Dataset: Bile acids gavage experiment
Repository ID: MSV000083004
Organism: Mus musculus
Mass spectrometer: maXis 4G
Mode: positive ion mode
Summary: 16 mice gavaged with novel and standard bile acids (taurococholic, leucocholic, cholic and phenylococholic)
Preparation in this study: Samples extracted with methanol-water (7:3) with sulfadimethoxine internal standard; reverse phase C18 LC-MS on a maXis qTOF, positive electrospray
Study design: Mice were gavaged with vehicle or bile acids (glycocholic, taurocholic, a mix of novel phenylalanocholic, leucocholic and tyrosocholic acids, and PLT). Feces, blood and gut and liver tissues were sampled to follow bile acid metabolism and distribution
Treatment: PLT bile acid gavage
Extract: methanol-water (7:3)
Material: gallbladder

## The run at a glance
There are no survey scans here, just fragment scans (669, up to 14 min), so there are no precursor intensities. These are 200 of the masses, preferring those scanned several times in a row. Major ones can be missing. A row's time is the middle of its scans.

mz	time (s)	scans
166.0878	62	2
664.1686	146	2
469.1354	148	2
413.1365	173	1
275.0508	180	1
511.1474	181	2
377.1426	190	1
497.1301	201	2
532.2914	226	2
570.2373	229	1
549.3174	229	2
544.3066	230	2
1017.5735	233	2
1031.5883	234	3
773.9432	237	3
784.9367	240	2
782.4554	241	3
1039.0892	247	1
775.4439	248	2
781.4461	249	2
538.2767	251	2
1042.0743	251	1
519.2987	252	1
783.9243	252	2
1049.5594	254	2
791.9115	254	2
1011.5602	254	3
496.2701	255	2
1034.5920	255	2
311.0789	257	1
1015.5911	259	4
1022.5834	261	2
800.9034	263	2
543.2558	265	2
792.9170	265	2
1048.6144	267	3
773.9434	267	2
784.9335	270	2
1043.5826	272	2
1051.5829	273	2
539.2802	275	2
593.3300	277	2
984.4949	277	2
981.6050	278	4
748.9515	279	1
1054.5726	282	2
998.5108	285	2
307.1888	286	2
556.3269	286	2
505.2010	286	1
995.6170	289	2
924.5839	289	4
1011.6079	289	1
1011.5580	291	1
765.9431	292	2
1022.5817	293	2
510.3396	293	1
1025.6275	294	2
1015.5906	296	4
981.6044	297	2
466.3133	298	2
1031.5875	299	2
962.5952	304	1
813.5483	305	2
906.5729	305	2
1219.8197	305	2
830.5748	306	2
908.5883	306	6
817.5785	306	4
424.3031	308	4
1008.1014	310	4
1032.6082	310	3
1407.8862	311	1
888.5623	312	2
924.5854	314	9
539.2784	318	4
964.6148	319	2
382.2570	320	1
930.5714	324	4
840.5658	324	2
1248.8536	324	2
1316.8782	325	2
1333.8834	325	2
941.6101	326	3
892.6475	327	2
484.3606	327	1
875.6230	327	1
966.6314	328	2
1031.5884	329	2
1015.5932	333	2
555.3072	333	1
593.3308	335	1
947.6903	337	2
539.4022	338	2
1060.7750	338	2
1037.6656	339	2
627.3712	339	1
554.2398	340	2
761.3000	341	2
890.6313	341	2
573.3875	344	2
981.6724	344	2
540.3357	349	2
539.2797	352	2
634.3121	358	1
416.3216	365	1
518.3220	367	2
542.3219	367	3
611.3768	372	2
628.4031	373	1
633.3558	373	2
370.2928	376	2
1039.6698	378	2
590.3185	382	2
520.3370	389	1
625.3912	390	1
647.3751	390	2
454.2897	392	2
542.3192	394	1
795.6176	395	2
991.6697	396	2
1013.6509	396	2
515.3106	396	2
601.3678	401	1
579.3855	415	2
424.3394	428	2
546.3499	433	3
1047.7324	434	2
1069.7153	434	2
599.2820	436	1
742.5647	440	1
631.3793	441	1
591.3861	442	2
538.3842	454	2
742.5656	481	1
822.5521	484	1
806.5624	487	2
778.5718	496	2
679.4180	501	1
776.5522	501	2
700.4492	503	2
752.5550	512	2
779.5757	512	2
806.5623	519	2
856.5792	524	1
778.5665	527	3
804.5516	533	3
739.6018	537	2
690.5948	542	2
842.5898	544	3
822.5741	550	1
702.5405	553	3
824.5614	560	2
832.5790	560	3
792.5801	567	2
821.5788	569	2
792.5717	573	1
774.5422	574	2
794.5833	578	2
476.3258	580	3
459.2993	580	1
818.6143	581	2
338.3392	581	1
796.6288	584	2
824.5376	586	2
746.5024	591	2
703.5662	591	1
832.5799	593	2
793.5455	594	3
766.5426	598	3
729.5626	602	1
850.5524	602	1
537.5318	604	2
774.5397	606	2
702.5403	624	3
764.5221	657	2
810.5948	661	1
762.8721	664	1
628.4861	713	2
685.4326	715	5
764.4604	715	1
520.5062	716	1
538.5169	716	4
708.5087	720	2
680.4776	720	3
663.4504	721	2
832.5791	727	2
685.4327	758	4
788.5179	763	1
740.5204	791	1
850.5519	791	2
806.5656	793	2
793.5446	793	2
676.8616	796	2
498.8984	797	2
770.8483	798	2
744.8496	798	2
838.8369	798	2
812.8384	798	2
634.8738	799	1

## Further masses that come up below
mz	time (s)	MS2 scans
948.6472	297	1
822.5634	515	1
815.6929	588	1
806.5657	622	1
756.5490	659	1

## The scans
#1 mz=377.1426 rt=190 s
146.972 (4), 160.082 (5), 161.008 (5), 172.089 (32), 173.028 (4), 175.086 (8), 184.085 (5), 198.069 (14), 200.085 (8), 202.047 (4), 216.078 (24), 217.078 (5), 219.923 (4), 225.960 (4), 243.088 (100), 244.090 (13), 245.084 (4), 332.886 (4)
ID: [M+H]+ of C17H20N4O6: Riboflavin, Cc1cc2nc3c(=O)[nH]c(=O)nc-3n(CC(O)C(O)C(O)CO)c2cc1C. Likely class: Pteridines and derivatives.
Peak assignments:
  216.078 = C11H10N3O2+
  202.047 = C6H8N3O5+
  198.069 = C13H10O2+•
  175.086 = C10H11N2O+
  172.089 = C12H12O+•
  161.008 = C5H5O6+
Ranked candidates for C17H20N4O6 [M+H]+:
  91% Riboflavin, Cc1cc2nc3c(=O)[nH]c(=O)nc-3n(CC(O)C(O)C(O)CO)c2cc1C
  9% not listed

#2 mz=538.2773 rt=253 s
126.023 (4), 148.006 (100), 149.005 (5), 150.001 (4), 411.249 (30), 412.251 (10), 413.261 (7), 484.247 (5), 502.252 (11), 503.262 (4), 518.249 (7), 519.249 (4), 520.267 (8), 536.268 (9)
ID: Ion C26H45NNaO7S+, likely [M+Na]+ of C26H45NO7S; structure open. Likely class: Steroids and steroid derivatives.
Peak assignments:
  148.006 = C4H6NO3S+
  126.023 = C2H8NO3S+
Ranked candidates for C26H45NO7S [M+Na]+:
  16% taurohyocholic acid, CC(CCC(=O)NCCS(=O)(=O)O)C1CCC2C3C(O)C(O)C4CC(O)CCC4(C)C3CCC12C
  12% Taurocholic acid, CC(CCC(=O)NCCS(=O)(=O)O)C1CCC2C3C(O)CC4CC(O)CCC4(C)C3CC(O)C12C
  4% CC(CCC(=O)NCCS(=O)(=O)O)C1CCC2C3CC(O)C4CC(O)CCC4(C)C3CC(O)C12C
  3% CC(CCC(=O)NCCS(=O)(=O)O)C1CCC2C3C(O)CC4CC(O)CCC4(C)C3C(O)CC12C
  65% not listed

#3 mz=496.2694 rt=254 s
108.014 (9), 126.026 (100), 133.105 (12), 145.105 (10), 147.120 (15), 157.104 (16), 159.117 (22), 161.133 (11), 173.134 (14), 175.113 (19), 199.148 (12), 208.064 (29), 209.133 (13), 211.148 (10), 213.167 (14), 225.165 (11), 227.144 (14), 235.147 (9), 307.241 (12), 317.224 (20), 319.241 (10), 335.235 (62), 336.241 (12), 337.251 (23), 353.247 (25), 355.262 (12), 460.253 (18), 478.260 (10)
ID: Ion C26H42NO6S+, likely [M+H]+ of C26H41NO6S; structure open.

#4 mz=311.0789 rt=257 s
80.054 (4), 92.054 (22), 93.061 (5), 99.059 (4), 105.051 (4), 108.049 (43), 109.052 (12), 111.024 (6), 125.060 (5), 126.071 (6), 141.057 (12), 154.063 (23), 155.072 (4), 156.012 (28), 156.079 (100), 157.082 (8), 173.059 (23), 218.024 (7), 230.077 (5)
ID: [M+H]+ of C12H14N4O4S; best candidate, uncertain: Sulfadimethoxine, COc1cc(NS(=O)(=O)c2ccc(N)cc2)nc(OC)n1. This scan alone may not settle the call.
Peak assignments:
  218.024 = C6H8N3O4S+ loss of C6H7N
  156.012 = C6H6NO2S+
  154.063 = C8H10O3+•
  141.057 = C10H7N+•
  125.060 = C7H9O2+
  108.049 = C3H10NOS+
Ranked candidates for C12H14N4O4S [M+H]+:
  63% Sulfadimethoxine, COc1cc(NS(=O)(=O)c2ccc(N)cc2)nc(OC)n1
  16% Sulfadoxine, COc1ncnc(NS(=O)(=O)c2ccc(N)cc2)c1OC
  9% sulphamoprine, COc1cc(OC)nc(NS(=O)(=O)c2ccc(N)cc2)n1
  12% not listed

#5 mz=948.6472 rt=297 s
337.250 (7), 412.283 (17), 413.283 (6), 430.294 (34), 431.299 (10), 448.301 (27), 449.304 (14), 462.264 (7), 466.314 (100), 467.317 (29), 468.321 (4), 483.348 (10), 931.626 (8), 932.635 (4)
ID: Likely glycocholic acid, CC(CCC(=O)NCC(=O)O)C1CCC2C3C(O)CC4CC(O)CCC4(C)C3CC(O)C12C (C26H43NO6, [2M+NH4]+). Likely class: Steroids and steroid derivatives. Another ion of the same compound would help confirm this.
Peak assignments:
  931.626 = C52H87N2O12+ loss of NH3
  483.348 = C31H47O4+
  466.314 = C21H44N3O8+
  462.264 = C29H36NO4+
  337.250 = C19H33N2O3+

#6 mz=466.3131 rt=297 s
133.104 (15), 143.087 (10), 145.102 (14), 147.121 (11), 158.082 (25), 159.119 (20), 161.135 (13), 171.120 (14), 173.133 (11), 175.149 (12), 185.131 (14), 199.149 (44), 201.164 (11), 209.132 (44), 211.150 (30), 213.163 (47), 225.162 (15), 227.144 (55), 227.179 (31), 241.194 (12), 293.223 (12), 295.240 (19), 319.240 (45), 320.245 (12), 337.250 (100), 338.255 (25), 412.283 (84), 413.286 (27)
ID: Comes out with scan 5, and the two masses fit one molecule, C26H43NO6, as [2M+NH4]+ there and [M+H]+ here. Level 2: glycocholic acid | C26H43NO6 | [M+H]+ | CC(CCC(=O)NCC(=O)O)C1CCC2C3C(O)CC4CC(O)CCC4(C)C3CC(O)C12C. Compound class: Lipids and lipid-like molecules > Steroids and steroid derivatives.
Peak assignments:
  412.283 = C23H40O6+•
  227.179 = C17H23+
  227.144 = C16H19O+
  213.163 = C16H21+
  209.132 = C16H17+
  201.164 = C15H21+
  199.149 = C15H19+
  173.133 = C13H17+
  158.082 = C7H12NO3+ from *C(C)CCC(=O)NCC(=O)O
  145.102 = C11H13+

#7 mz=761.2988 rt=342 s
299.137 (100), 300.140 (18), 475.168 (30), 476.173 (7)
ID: Tentatively Bilirubin glucuronide, C=CC1=C(C)C(=Cc2[nH]c(Cc3[nH]c(C=C4NC(=O)C(C)=C4C=C)c(C)c3CCC(=O)O)c(CCC(=O)OC3OC(C(=O)O)C(O)C(O)C3O)c2C)NC1=O or a related isomer (C39H44N4O12, [M+H]+). Likely class: Tetrapyrroles and derivatives.
Peak assignments:
  475.168 = C18H27N4O11+
  299.137 = C14H21NO6+•
Ranked candidates for C39H44N4O12 [M+H]+:
  23% Bilirubin glucuronide, C=CC1=C(C)C(=Cc2[nH]c(Cc3[nH]c(C=C4NC(=O)C(C)=C4C=C)c(C)c3CCC(=O)O)c(CCC(=O)OC3OC(C(=O)O)C(O)C(O)C3O)c2C)NC1=O
  21% mono(glucosyluronic acid)bilirubin, C=CC1=C(C)C(=Cc2[nH]c(Cc3[nH]c(C=C4NC(=O)C(C)=C4C=C)c(C)c3CCC(=O)OC3OC(C(=O)O)C(O)C(O)C3O)c(CCC(=O)O)c2C)NC1=O
  3% C=CC1=C(C)C(=Cc2[nH]c(Cc3[nH]c(C=C4NC(=O)C(C)=C4C=C)c(C)c3CCC(=O)O)c(CCC(=O)OC3C(O)C(O)OC(C(=O)O)C3O)c2C)NC1=O
  3% C=CC1=C(C)C(=Cc2[nH]c(Cc3[nH]c(C=C4NC(=O)C(C)=C4C=C)c(C)c3CCC(=O)O)c(CCC(=O)OC3C(O)OC(C(=O)O)C(O)C3O)c2C)NC1=O
  50% not listed

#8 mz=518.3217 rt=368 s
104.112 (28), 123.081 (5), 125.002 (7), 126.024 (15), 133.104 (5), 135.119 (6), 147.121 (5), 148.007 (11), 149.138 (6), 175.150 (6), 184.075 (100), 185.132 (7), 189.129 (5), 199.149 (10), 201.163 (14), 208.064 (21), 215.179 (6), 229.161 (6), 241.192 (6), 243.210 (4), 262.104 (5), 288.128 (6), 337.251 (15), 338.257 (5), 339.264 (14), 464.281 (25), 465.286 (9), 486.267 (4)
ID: Tentatively the lipid LPC 18:3 (C26H48NO7P, [M+H]+).
Peak assignments:
  337.251 = C17H38O4P+
  243.210 = C18H27+
  215.179 = C16H23+
  199.149 = C15H19+
  185.132 = C14H17+
  184.075 = C5H15NO4P+
  123.081 = C8H11O+

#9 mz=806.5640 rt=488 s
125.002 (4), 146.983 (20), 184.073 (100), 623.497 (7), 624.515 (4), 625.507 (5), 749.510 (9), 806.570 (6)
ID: Ion C46H81NO8P+, likely [M+H]+ of C46H80NO8P; structure open. Likely class: Glycerophospholipids.
Peak assignments:
  806.570 = precursor
  184.073 = C5H15NO4P+

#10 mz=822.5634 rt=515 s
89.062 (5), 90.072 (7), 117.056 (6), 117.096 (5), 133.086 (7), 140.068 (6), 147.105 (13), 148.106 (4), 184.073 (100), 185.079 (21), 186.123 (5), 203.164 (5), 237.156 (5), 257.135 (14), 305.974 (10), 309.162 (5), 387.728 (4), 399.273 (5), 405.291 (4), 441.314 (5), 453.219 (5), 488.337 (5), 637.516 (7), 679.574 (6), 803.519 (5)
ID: Tentatively the lipid PC 38:6;O (C46H80NO9P, [M+H]+). This scan alone may not settle the call.
Peak assignments:
  637.516 = C35H74O7P+
  399.273 = C22H39O6+
  309.162 = C17H26O3P+
  203.164 = C11H23O3+
  184.073 = C5H15NO4P+
  147.105 = C10H13N+•

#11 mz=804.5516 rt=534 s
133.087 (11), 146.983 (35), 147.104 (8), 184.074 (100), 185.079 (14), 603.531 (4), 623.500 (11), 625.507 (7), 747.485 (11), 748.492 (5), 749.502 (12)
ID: Ion C46H79NO8P+, likely [M+H]+ of C46H78NO8P; structure open. This scan alone may not settle the call.
Peak assignments:
  749.502 = C42H72NO8P+•
  748.492 = C42H71NO8P+ loss of C4H8
  747.485 = C42H70NO8P+•
  623.500 = C34H72O7P+
  184.074 = C5H15NO4P+

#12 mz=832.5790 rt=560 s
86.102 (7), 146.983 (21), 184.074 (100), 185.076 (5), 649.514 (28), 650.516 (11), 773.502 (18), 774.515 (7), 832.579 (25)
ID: Ion C48H83NO8P+, likely [M+H]+ of C48H82NO8P; structure open. Likely class: Glycerophospholipids. This scan alone may not settle the call.
Peak assignments:
  832.579 = precursor
  184.074 = C5H15NO4P+

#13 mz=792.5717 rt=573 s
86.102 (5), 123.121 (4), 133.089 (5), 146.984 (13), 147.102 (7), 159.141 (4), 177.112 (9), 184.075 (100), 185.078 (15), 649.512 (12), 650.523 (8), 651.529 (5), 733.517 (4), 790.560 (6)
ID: Likely the lipid PC 34:1;O2 (C42H82NO10P, [M+H]+).
Peak assignments:
  184.075 = C5H15NO4P+
  147.102 = C7H15O3+
  146.984 = C4H4O4P+

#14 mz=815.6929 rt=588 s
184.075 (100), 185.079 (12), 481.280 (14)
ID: Level 3: SM 42:1;O2 | C47H95N2O6P | [M+H]+.

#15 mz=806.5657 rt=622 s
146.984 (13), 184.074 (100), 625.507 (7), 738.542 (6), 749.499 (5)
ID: Likely the lipid PC 38:6 (C46H80NO8P, [M+H]+).
Peak assignments:
  738.542 = C42H77NO7P+ loss of C4H4O
  184.074 = C5H15NO4P+
  146.984 = C4H4O4P+

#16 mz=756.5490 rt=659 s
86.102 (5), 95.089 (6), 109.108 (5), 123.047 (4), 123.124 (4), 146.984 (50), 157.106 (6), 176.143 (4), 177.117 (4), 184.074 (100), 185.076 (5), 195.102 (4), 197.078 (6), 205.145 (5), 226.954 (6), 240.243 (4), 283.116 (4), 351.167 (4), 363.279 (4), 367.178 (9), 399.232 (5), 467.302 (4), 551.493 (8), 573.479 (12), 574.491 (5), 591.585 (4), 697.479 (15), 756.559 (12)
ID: Likely the lipid PC 34:3 (C42H78NO8P, [M+H]+).
Peak assignments:
  756.559 = precursor
  697.479 = C39H70O8P+ loss of C3H9N
  399.232 = C28H31O2+
  195.102 = C11H15O3+
  184.074 = C5H15NO4P+
  176.143 = C12H18N+
  146.984 = C4H4O4P+

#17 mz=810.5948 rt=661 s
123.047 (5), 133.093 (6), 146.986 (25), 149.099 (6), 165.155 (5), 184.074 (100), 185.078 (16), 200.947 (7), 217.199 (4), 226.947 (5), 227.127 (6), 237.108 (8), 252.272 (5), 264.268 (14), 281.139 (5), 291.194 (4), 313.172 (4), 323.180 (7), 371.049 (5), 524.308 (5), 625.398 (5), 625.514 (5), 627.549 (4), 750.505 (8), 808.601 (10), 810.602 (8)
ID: Likely the lipid PC 38:4 (C46H84NO8P, [M+H]+).
Peak assignments:
  810.602 = precursor
  323.180 = C25H23+
  281.139 = C15H21O5+
  264.268 = C18H34N+
  184.074 = C5H15NO4P+

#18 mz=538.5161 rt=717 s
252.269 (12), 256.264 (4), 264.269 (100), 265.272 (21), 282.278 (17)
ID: Fragments are those of a ceramide. Mass fits Cer 18:1;O2/16:0, C34H67NO3, as [M+H]+. Double-bond positions are not determined.
Peak assignments:
  264.269 = C18H34N+
  256.264 = C16H34NO+
  252.269 = C17H34N+

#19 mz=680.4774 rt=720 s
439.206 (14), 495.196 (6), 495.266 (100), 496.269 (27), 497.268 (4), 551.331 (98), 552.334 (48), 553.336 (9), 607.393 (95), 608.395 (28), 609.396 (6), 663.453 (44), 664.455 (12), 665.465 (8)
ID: Likely Tris(2,4-di-tert-butylphenyl)phosphate, CC(C)(C)c1ccc(OP(=O)(Oc2ccc(C(C)(C)C)cc2C(C)(C)C)Oc2ccc(C(C)(C)C)cc2C(C)(C)C)c(C(C)(C)C)c1 (C42H63O4P, [M+NH4]+). Likely class: Organic phosphoric acids and derivatives.
Peak assignments:
  663.453 = C42H64O4P+ loss of NH3
  607.393 = C38H56O4P+ loss of C4H11N
  551.331 = C34H48O4P+
  495.266 = C30H40O4P+
Ranked candidates for C42H63O4P [M+NH4]+:
  80% Tris(2,4-di-tert-butylphenyl)phosphate, CC(C)(C)c1ccc(OP(=O)(Oc2ccc(C(C)(C)C)cc2C(C)(C)C)Oc2ccc(C(C)(C)C)cc2C(C)(C)C)c(C(C)(C)C)c1
  20% not listed

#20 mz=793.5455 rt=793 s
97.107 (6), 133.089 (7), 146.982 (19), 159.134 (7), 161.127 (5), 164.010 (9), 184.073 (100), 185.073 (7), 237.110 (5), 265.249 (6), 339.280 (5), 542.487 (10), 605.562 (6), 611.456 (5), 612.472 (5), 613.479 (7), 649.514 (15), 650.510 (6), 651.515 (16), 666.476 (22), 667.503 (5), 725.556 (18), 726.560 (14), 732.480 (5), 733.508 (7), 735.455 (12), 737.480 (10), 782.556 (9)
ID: Ion C44H78N2O8P+, likely [M+NH4]+ of C44H74NO8P; structure open. Likely class: Glycerophospholipids.
Peak assignments:
  667.503 = C34H72N2O8P+
  605.562 = C38H73N2O3+
  339.280 = C23H35N2+
  184.073 = C5H15NO4P+
  164.010 = C4H7NO4P+

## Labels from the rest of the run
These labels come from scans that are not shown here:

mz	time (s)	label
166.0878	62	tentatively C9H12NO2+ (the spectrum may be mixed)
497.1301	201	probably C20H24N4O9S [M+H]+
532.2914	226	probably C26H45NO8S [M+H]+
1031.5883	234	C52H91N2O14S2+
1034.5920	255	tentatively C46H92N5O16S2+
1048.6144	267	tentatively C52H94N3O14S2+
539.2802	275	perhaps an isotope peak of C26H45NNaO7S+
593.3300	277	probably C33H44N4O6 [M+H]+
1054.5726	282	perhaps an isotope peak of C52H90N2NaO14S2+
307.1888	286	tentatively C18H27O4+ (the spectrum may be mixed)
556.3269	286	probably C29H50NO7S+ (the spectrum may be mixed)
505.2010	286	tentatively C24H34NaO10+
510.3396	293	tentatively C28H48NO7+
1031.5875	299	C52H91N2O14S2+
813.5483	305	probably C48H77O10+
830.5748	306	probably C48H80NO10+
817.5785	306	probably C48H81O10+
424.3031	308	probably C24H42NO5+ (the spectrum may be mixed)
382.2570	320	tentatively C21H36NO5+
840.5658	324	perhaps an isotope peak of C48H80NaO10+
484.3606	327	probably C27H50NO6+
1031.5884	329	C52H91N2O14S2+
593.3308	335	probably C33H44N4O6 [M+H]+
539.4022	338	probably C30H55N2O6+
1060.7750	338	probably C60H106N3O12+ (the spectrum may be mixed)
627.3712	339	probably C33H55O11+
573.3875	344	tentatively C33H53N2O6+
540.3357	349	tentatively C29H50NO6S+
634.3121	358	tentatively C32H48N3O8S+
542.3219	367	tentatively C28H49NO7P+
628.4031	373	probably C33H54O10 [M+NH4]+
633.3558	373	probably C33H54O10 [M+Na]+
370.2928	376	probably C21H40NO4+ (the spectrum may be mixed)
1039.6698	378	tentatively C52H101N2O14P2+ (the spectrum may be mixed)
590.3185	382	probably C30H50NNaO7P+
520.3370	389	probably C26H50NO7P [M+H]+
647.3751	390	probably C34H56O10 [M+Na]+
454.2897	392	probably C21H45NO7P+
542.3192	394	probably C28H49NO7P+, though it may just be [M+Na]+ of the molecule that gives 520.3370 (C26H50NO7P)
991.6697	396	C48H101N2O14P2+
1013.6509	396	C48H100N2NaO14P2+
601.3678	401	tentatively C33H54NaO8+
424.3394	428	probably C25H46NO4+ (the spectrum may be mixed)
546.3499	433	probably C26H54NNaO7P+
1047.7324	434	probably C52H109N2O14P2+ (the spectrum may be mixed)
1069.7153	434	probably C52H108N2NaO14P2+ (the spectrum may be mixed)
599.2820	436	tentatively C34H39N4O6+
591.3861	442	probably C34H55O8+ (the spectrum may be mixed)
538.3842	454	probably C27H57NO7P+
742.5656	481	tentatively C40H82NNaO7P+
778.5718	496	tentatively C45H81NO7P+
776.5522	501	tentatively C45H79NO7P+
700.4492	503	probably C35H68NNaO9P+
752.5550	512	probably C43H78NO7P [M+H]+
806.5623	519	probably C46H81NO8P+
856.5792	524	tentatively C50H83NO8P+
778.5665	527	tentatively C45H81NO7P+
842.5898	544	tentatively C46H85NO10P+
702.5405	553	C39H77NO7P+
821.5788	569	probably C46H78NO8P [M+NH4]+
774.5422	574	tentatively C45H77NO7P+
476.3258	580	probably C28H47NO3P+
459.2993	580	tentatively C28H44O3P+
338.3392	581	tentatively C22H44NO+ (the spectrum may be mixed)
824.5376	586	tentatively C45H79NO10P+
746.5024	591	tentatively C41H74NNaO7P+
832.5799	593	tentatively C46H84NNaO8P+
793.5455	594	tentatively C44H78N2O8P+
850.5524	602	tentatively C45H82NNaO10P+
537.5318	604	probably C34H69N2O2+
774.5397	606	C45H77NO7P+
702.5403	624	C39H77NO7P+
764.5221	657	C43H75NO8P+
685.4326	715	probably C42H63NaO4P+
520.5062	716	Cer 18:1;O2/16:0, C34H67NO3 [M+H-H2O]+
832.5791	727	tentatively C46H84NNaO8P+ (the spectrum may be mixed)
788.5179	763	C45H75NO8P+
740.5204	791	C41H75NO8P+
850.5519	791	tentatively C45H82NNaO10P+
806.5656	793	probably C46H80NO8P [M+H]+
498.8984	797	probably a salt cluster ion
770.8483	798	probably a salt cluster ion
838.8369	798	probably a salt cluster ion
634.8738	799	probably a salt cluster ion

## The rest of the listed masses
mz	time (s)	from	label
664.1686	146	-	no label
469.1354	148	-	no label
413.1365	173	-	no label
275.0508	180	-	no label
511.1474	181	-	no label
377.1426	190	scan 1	Riboflavin, C17H20N4O6 [M+H]+
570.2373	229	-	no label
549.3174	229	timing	probably [M+NH4]+ of the molecule that gives 532.2914 (C26H45NO8S)
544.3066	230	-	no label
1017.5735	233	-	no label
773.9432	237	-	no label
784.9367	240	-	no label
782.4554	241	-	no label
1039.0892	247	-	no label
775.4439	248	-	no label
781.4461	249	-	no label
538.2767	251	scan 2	probably C26H45NO7S [M+Na]+
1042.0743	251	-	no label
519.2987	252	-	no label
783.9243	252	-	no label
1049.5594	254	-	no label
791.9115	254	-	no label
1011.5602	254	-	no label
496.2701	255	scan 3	probably C26H41NO6S [M+H]+
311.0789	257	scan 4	tentatively Sulfadimethoxine, C12H14N4O4S [M+H]+, often an added standard
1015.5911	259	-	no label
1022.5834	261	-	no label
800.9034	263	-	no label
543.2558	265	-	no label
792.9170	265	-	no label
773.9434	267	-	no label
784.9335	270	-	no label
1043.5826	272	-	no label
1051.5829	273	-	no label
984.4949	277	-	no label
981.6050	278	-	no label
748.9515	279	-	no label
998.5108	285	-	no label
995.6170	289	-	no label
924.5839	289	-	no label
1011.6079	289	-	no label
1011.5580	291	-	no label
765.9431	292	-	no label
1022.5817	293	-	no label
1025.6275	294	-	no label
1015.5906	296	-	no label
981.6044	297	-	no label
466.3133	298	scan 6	putatively glycocholic acid, C26H43NO6 [M+H]+
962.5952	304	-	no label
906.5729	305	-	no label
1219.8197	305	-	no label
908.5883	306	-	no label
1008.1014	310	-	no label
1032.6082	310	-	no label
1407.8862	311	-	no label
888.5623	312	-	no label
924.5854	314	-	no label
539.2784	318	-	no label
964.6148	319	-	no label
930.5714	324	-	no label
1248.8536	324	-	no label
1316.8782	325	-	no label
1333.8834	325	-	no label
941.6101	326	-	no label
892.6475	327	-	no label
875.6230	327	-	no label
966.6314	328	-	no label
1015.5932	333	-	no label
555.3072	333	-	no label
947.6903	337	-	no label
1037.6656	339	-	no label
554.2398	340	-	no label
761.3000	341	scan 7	tentatively Bilirubin glucuronide or an isomer, C39H44N4O12 [M+H]+
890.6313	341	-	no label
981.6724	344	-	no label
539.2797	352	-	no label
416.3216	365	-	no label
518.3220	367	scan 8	tentatively LPC 18:3, C26H48NO7P [M+H]+
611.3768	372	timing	probably [M+H]+ of the molecule that gives 628.4031 (C33H54O10)
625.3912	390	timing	probably [M+H]+ of the molecule that gives 647.3751 (C34H56O10)
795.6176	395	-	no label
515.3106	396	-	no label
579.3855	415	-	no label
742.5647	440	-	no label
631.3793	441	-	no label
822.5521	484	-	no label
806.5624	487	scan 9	probably C46H80NO8P [M+H]+
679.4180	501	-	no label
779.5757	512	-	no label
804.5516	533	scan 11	probably C46H78NO8P [M+H]+
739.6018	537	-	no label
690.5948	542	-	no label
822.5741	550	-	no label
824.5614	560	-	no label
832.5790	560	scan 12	probably C48H82NO8P [M+H]+
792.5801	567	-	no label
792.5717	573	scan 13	likely PC 34:1;O2, C42H82NO10P [M+H]+
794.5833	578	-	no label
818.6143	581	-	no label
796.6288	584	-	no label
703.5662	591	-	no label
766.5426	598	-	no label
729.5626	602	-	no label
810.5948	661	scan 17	likely PC 38:4, C46H84NO8P [M+H]+
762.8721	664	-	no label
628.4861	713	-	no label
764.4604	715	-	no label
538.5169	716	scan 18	Cer 18:1;O2/16:0, C34H67NO3 [M+H]+
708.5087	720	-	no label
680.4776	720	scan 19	likely Tris(2,4-di-tert-butylphenyl)phosphate, C42H63O4P [M+NH4]+, usually a lab contaminant
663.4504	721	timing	probably [M+H]+ of the molecule that gives 680.4776 (likely Tris(2,4-di-tert-butylphenyl)phosphate), usually a lab contaminant
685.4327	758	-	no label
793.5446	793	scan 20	probably C44H74NO8P [M+NH4]+
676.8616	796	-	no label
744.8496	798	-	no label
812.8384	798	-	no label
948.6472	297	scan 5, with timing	probably [2M+NH4]+ of the molecule that gives 466.3133 (putatively glycocholic acid)
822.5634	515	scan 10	tentatively PC 38:6;O, C46H80NO9P [M+H]+
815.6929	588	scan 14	SM 42:1;O2, C47H95N2O6P [M+H]+
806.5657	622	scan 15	likely PC 38:6, C46H80NO8P [M+H]+
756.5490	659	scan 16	likely PC 34:3, C42H78NO8P [M+H]+

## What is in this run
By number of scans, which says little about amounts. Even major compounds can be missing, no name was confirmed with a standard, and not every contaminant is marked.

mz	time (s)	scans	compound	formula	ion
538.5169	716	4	Cer 18:1;O2/16:0	C34H67NO3	[M+H]+
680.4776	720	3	likely Tris(2,4-di-tert-butylphenyl)phosphate, usually a lab contaminant	C42H63O4P	[M+NH4]+
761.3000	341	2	tentatively Bilirubin glucuronide or an isomer	C39H44N4O12	[M+H]+
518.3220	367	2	tentatively LPC 18:3	C26H48NO7P	[M+H]+
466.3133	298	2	putatively glycocholic acid	C26H43NO6	[M+H]+
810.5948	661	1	likely PC 38:4	C46H84NO8P	[M+H]+
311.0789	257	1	tentatively Sulfadimethoxine, often an added standard	C12H14N4O4S	[M+H]+
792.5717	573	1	likely PC 34:1;O2	C42H82NO10P	[M+H]+
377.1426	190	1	Riboflavin	C17H20N4O6	[M+H]+
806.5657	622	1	likely PC 38:6	C46H80NO8P	[M+H]+
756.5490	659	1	likely PC 34:3	C42H78NO8P	[M+H]+
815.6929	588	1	SM 42:1;O2	C47H95N2O6P	[M+H]+
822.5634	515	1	tentatively PC 38:6;O	C46H80NO9P	[M+H]+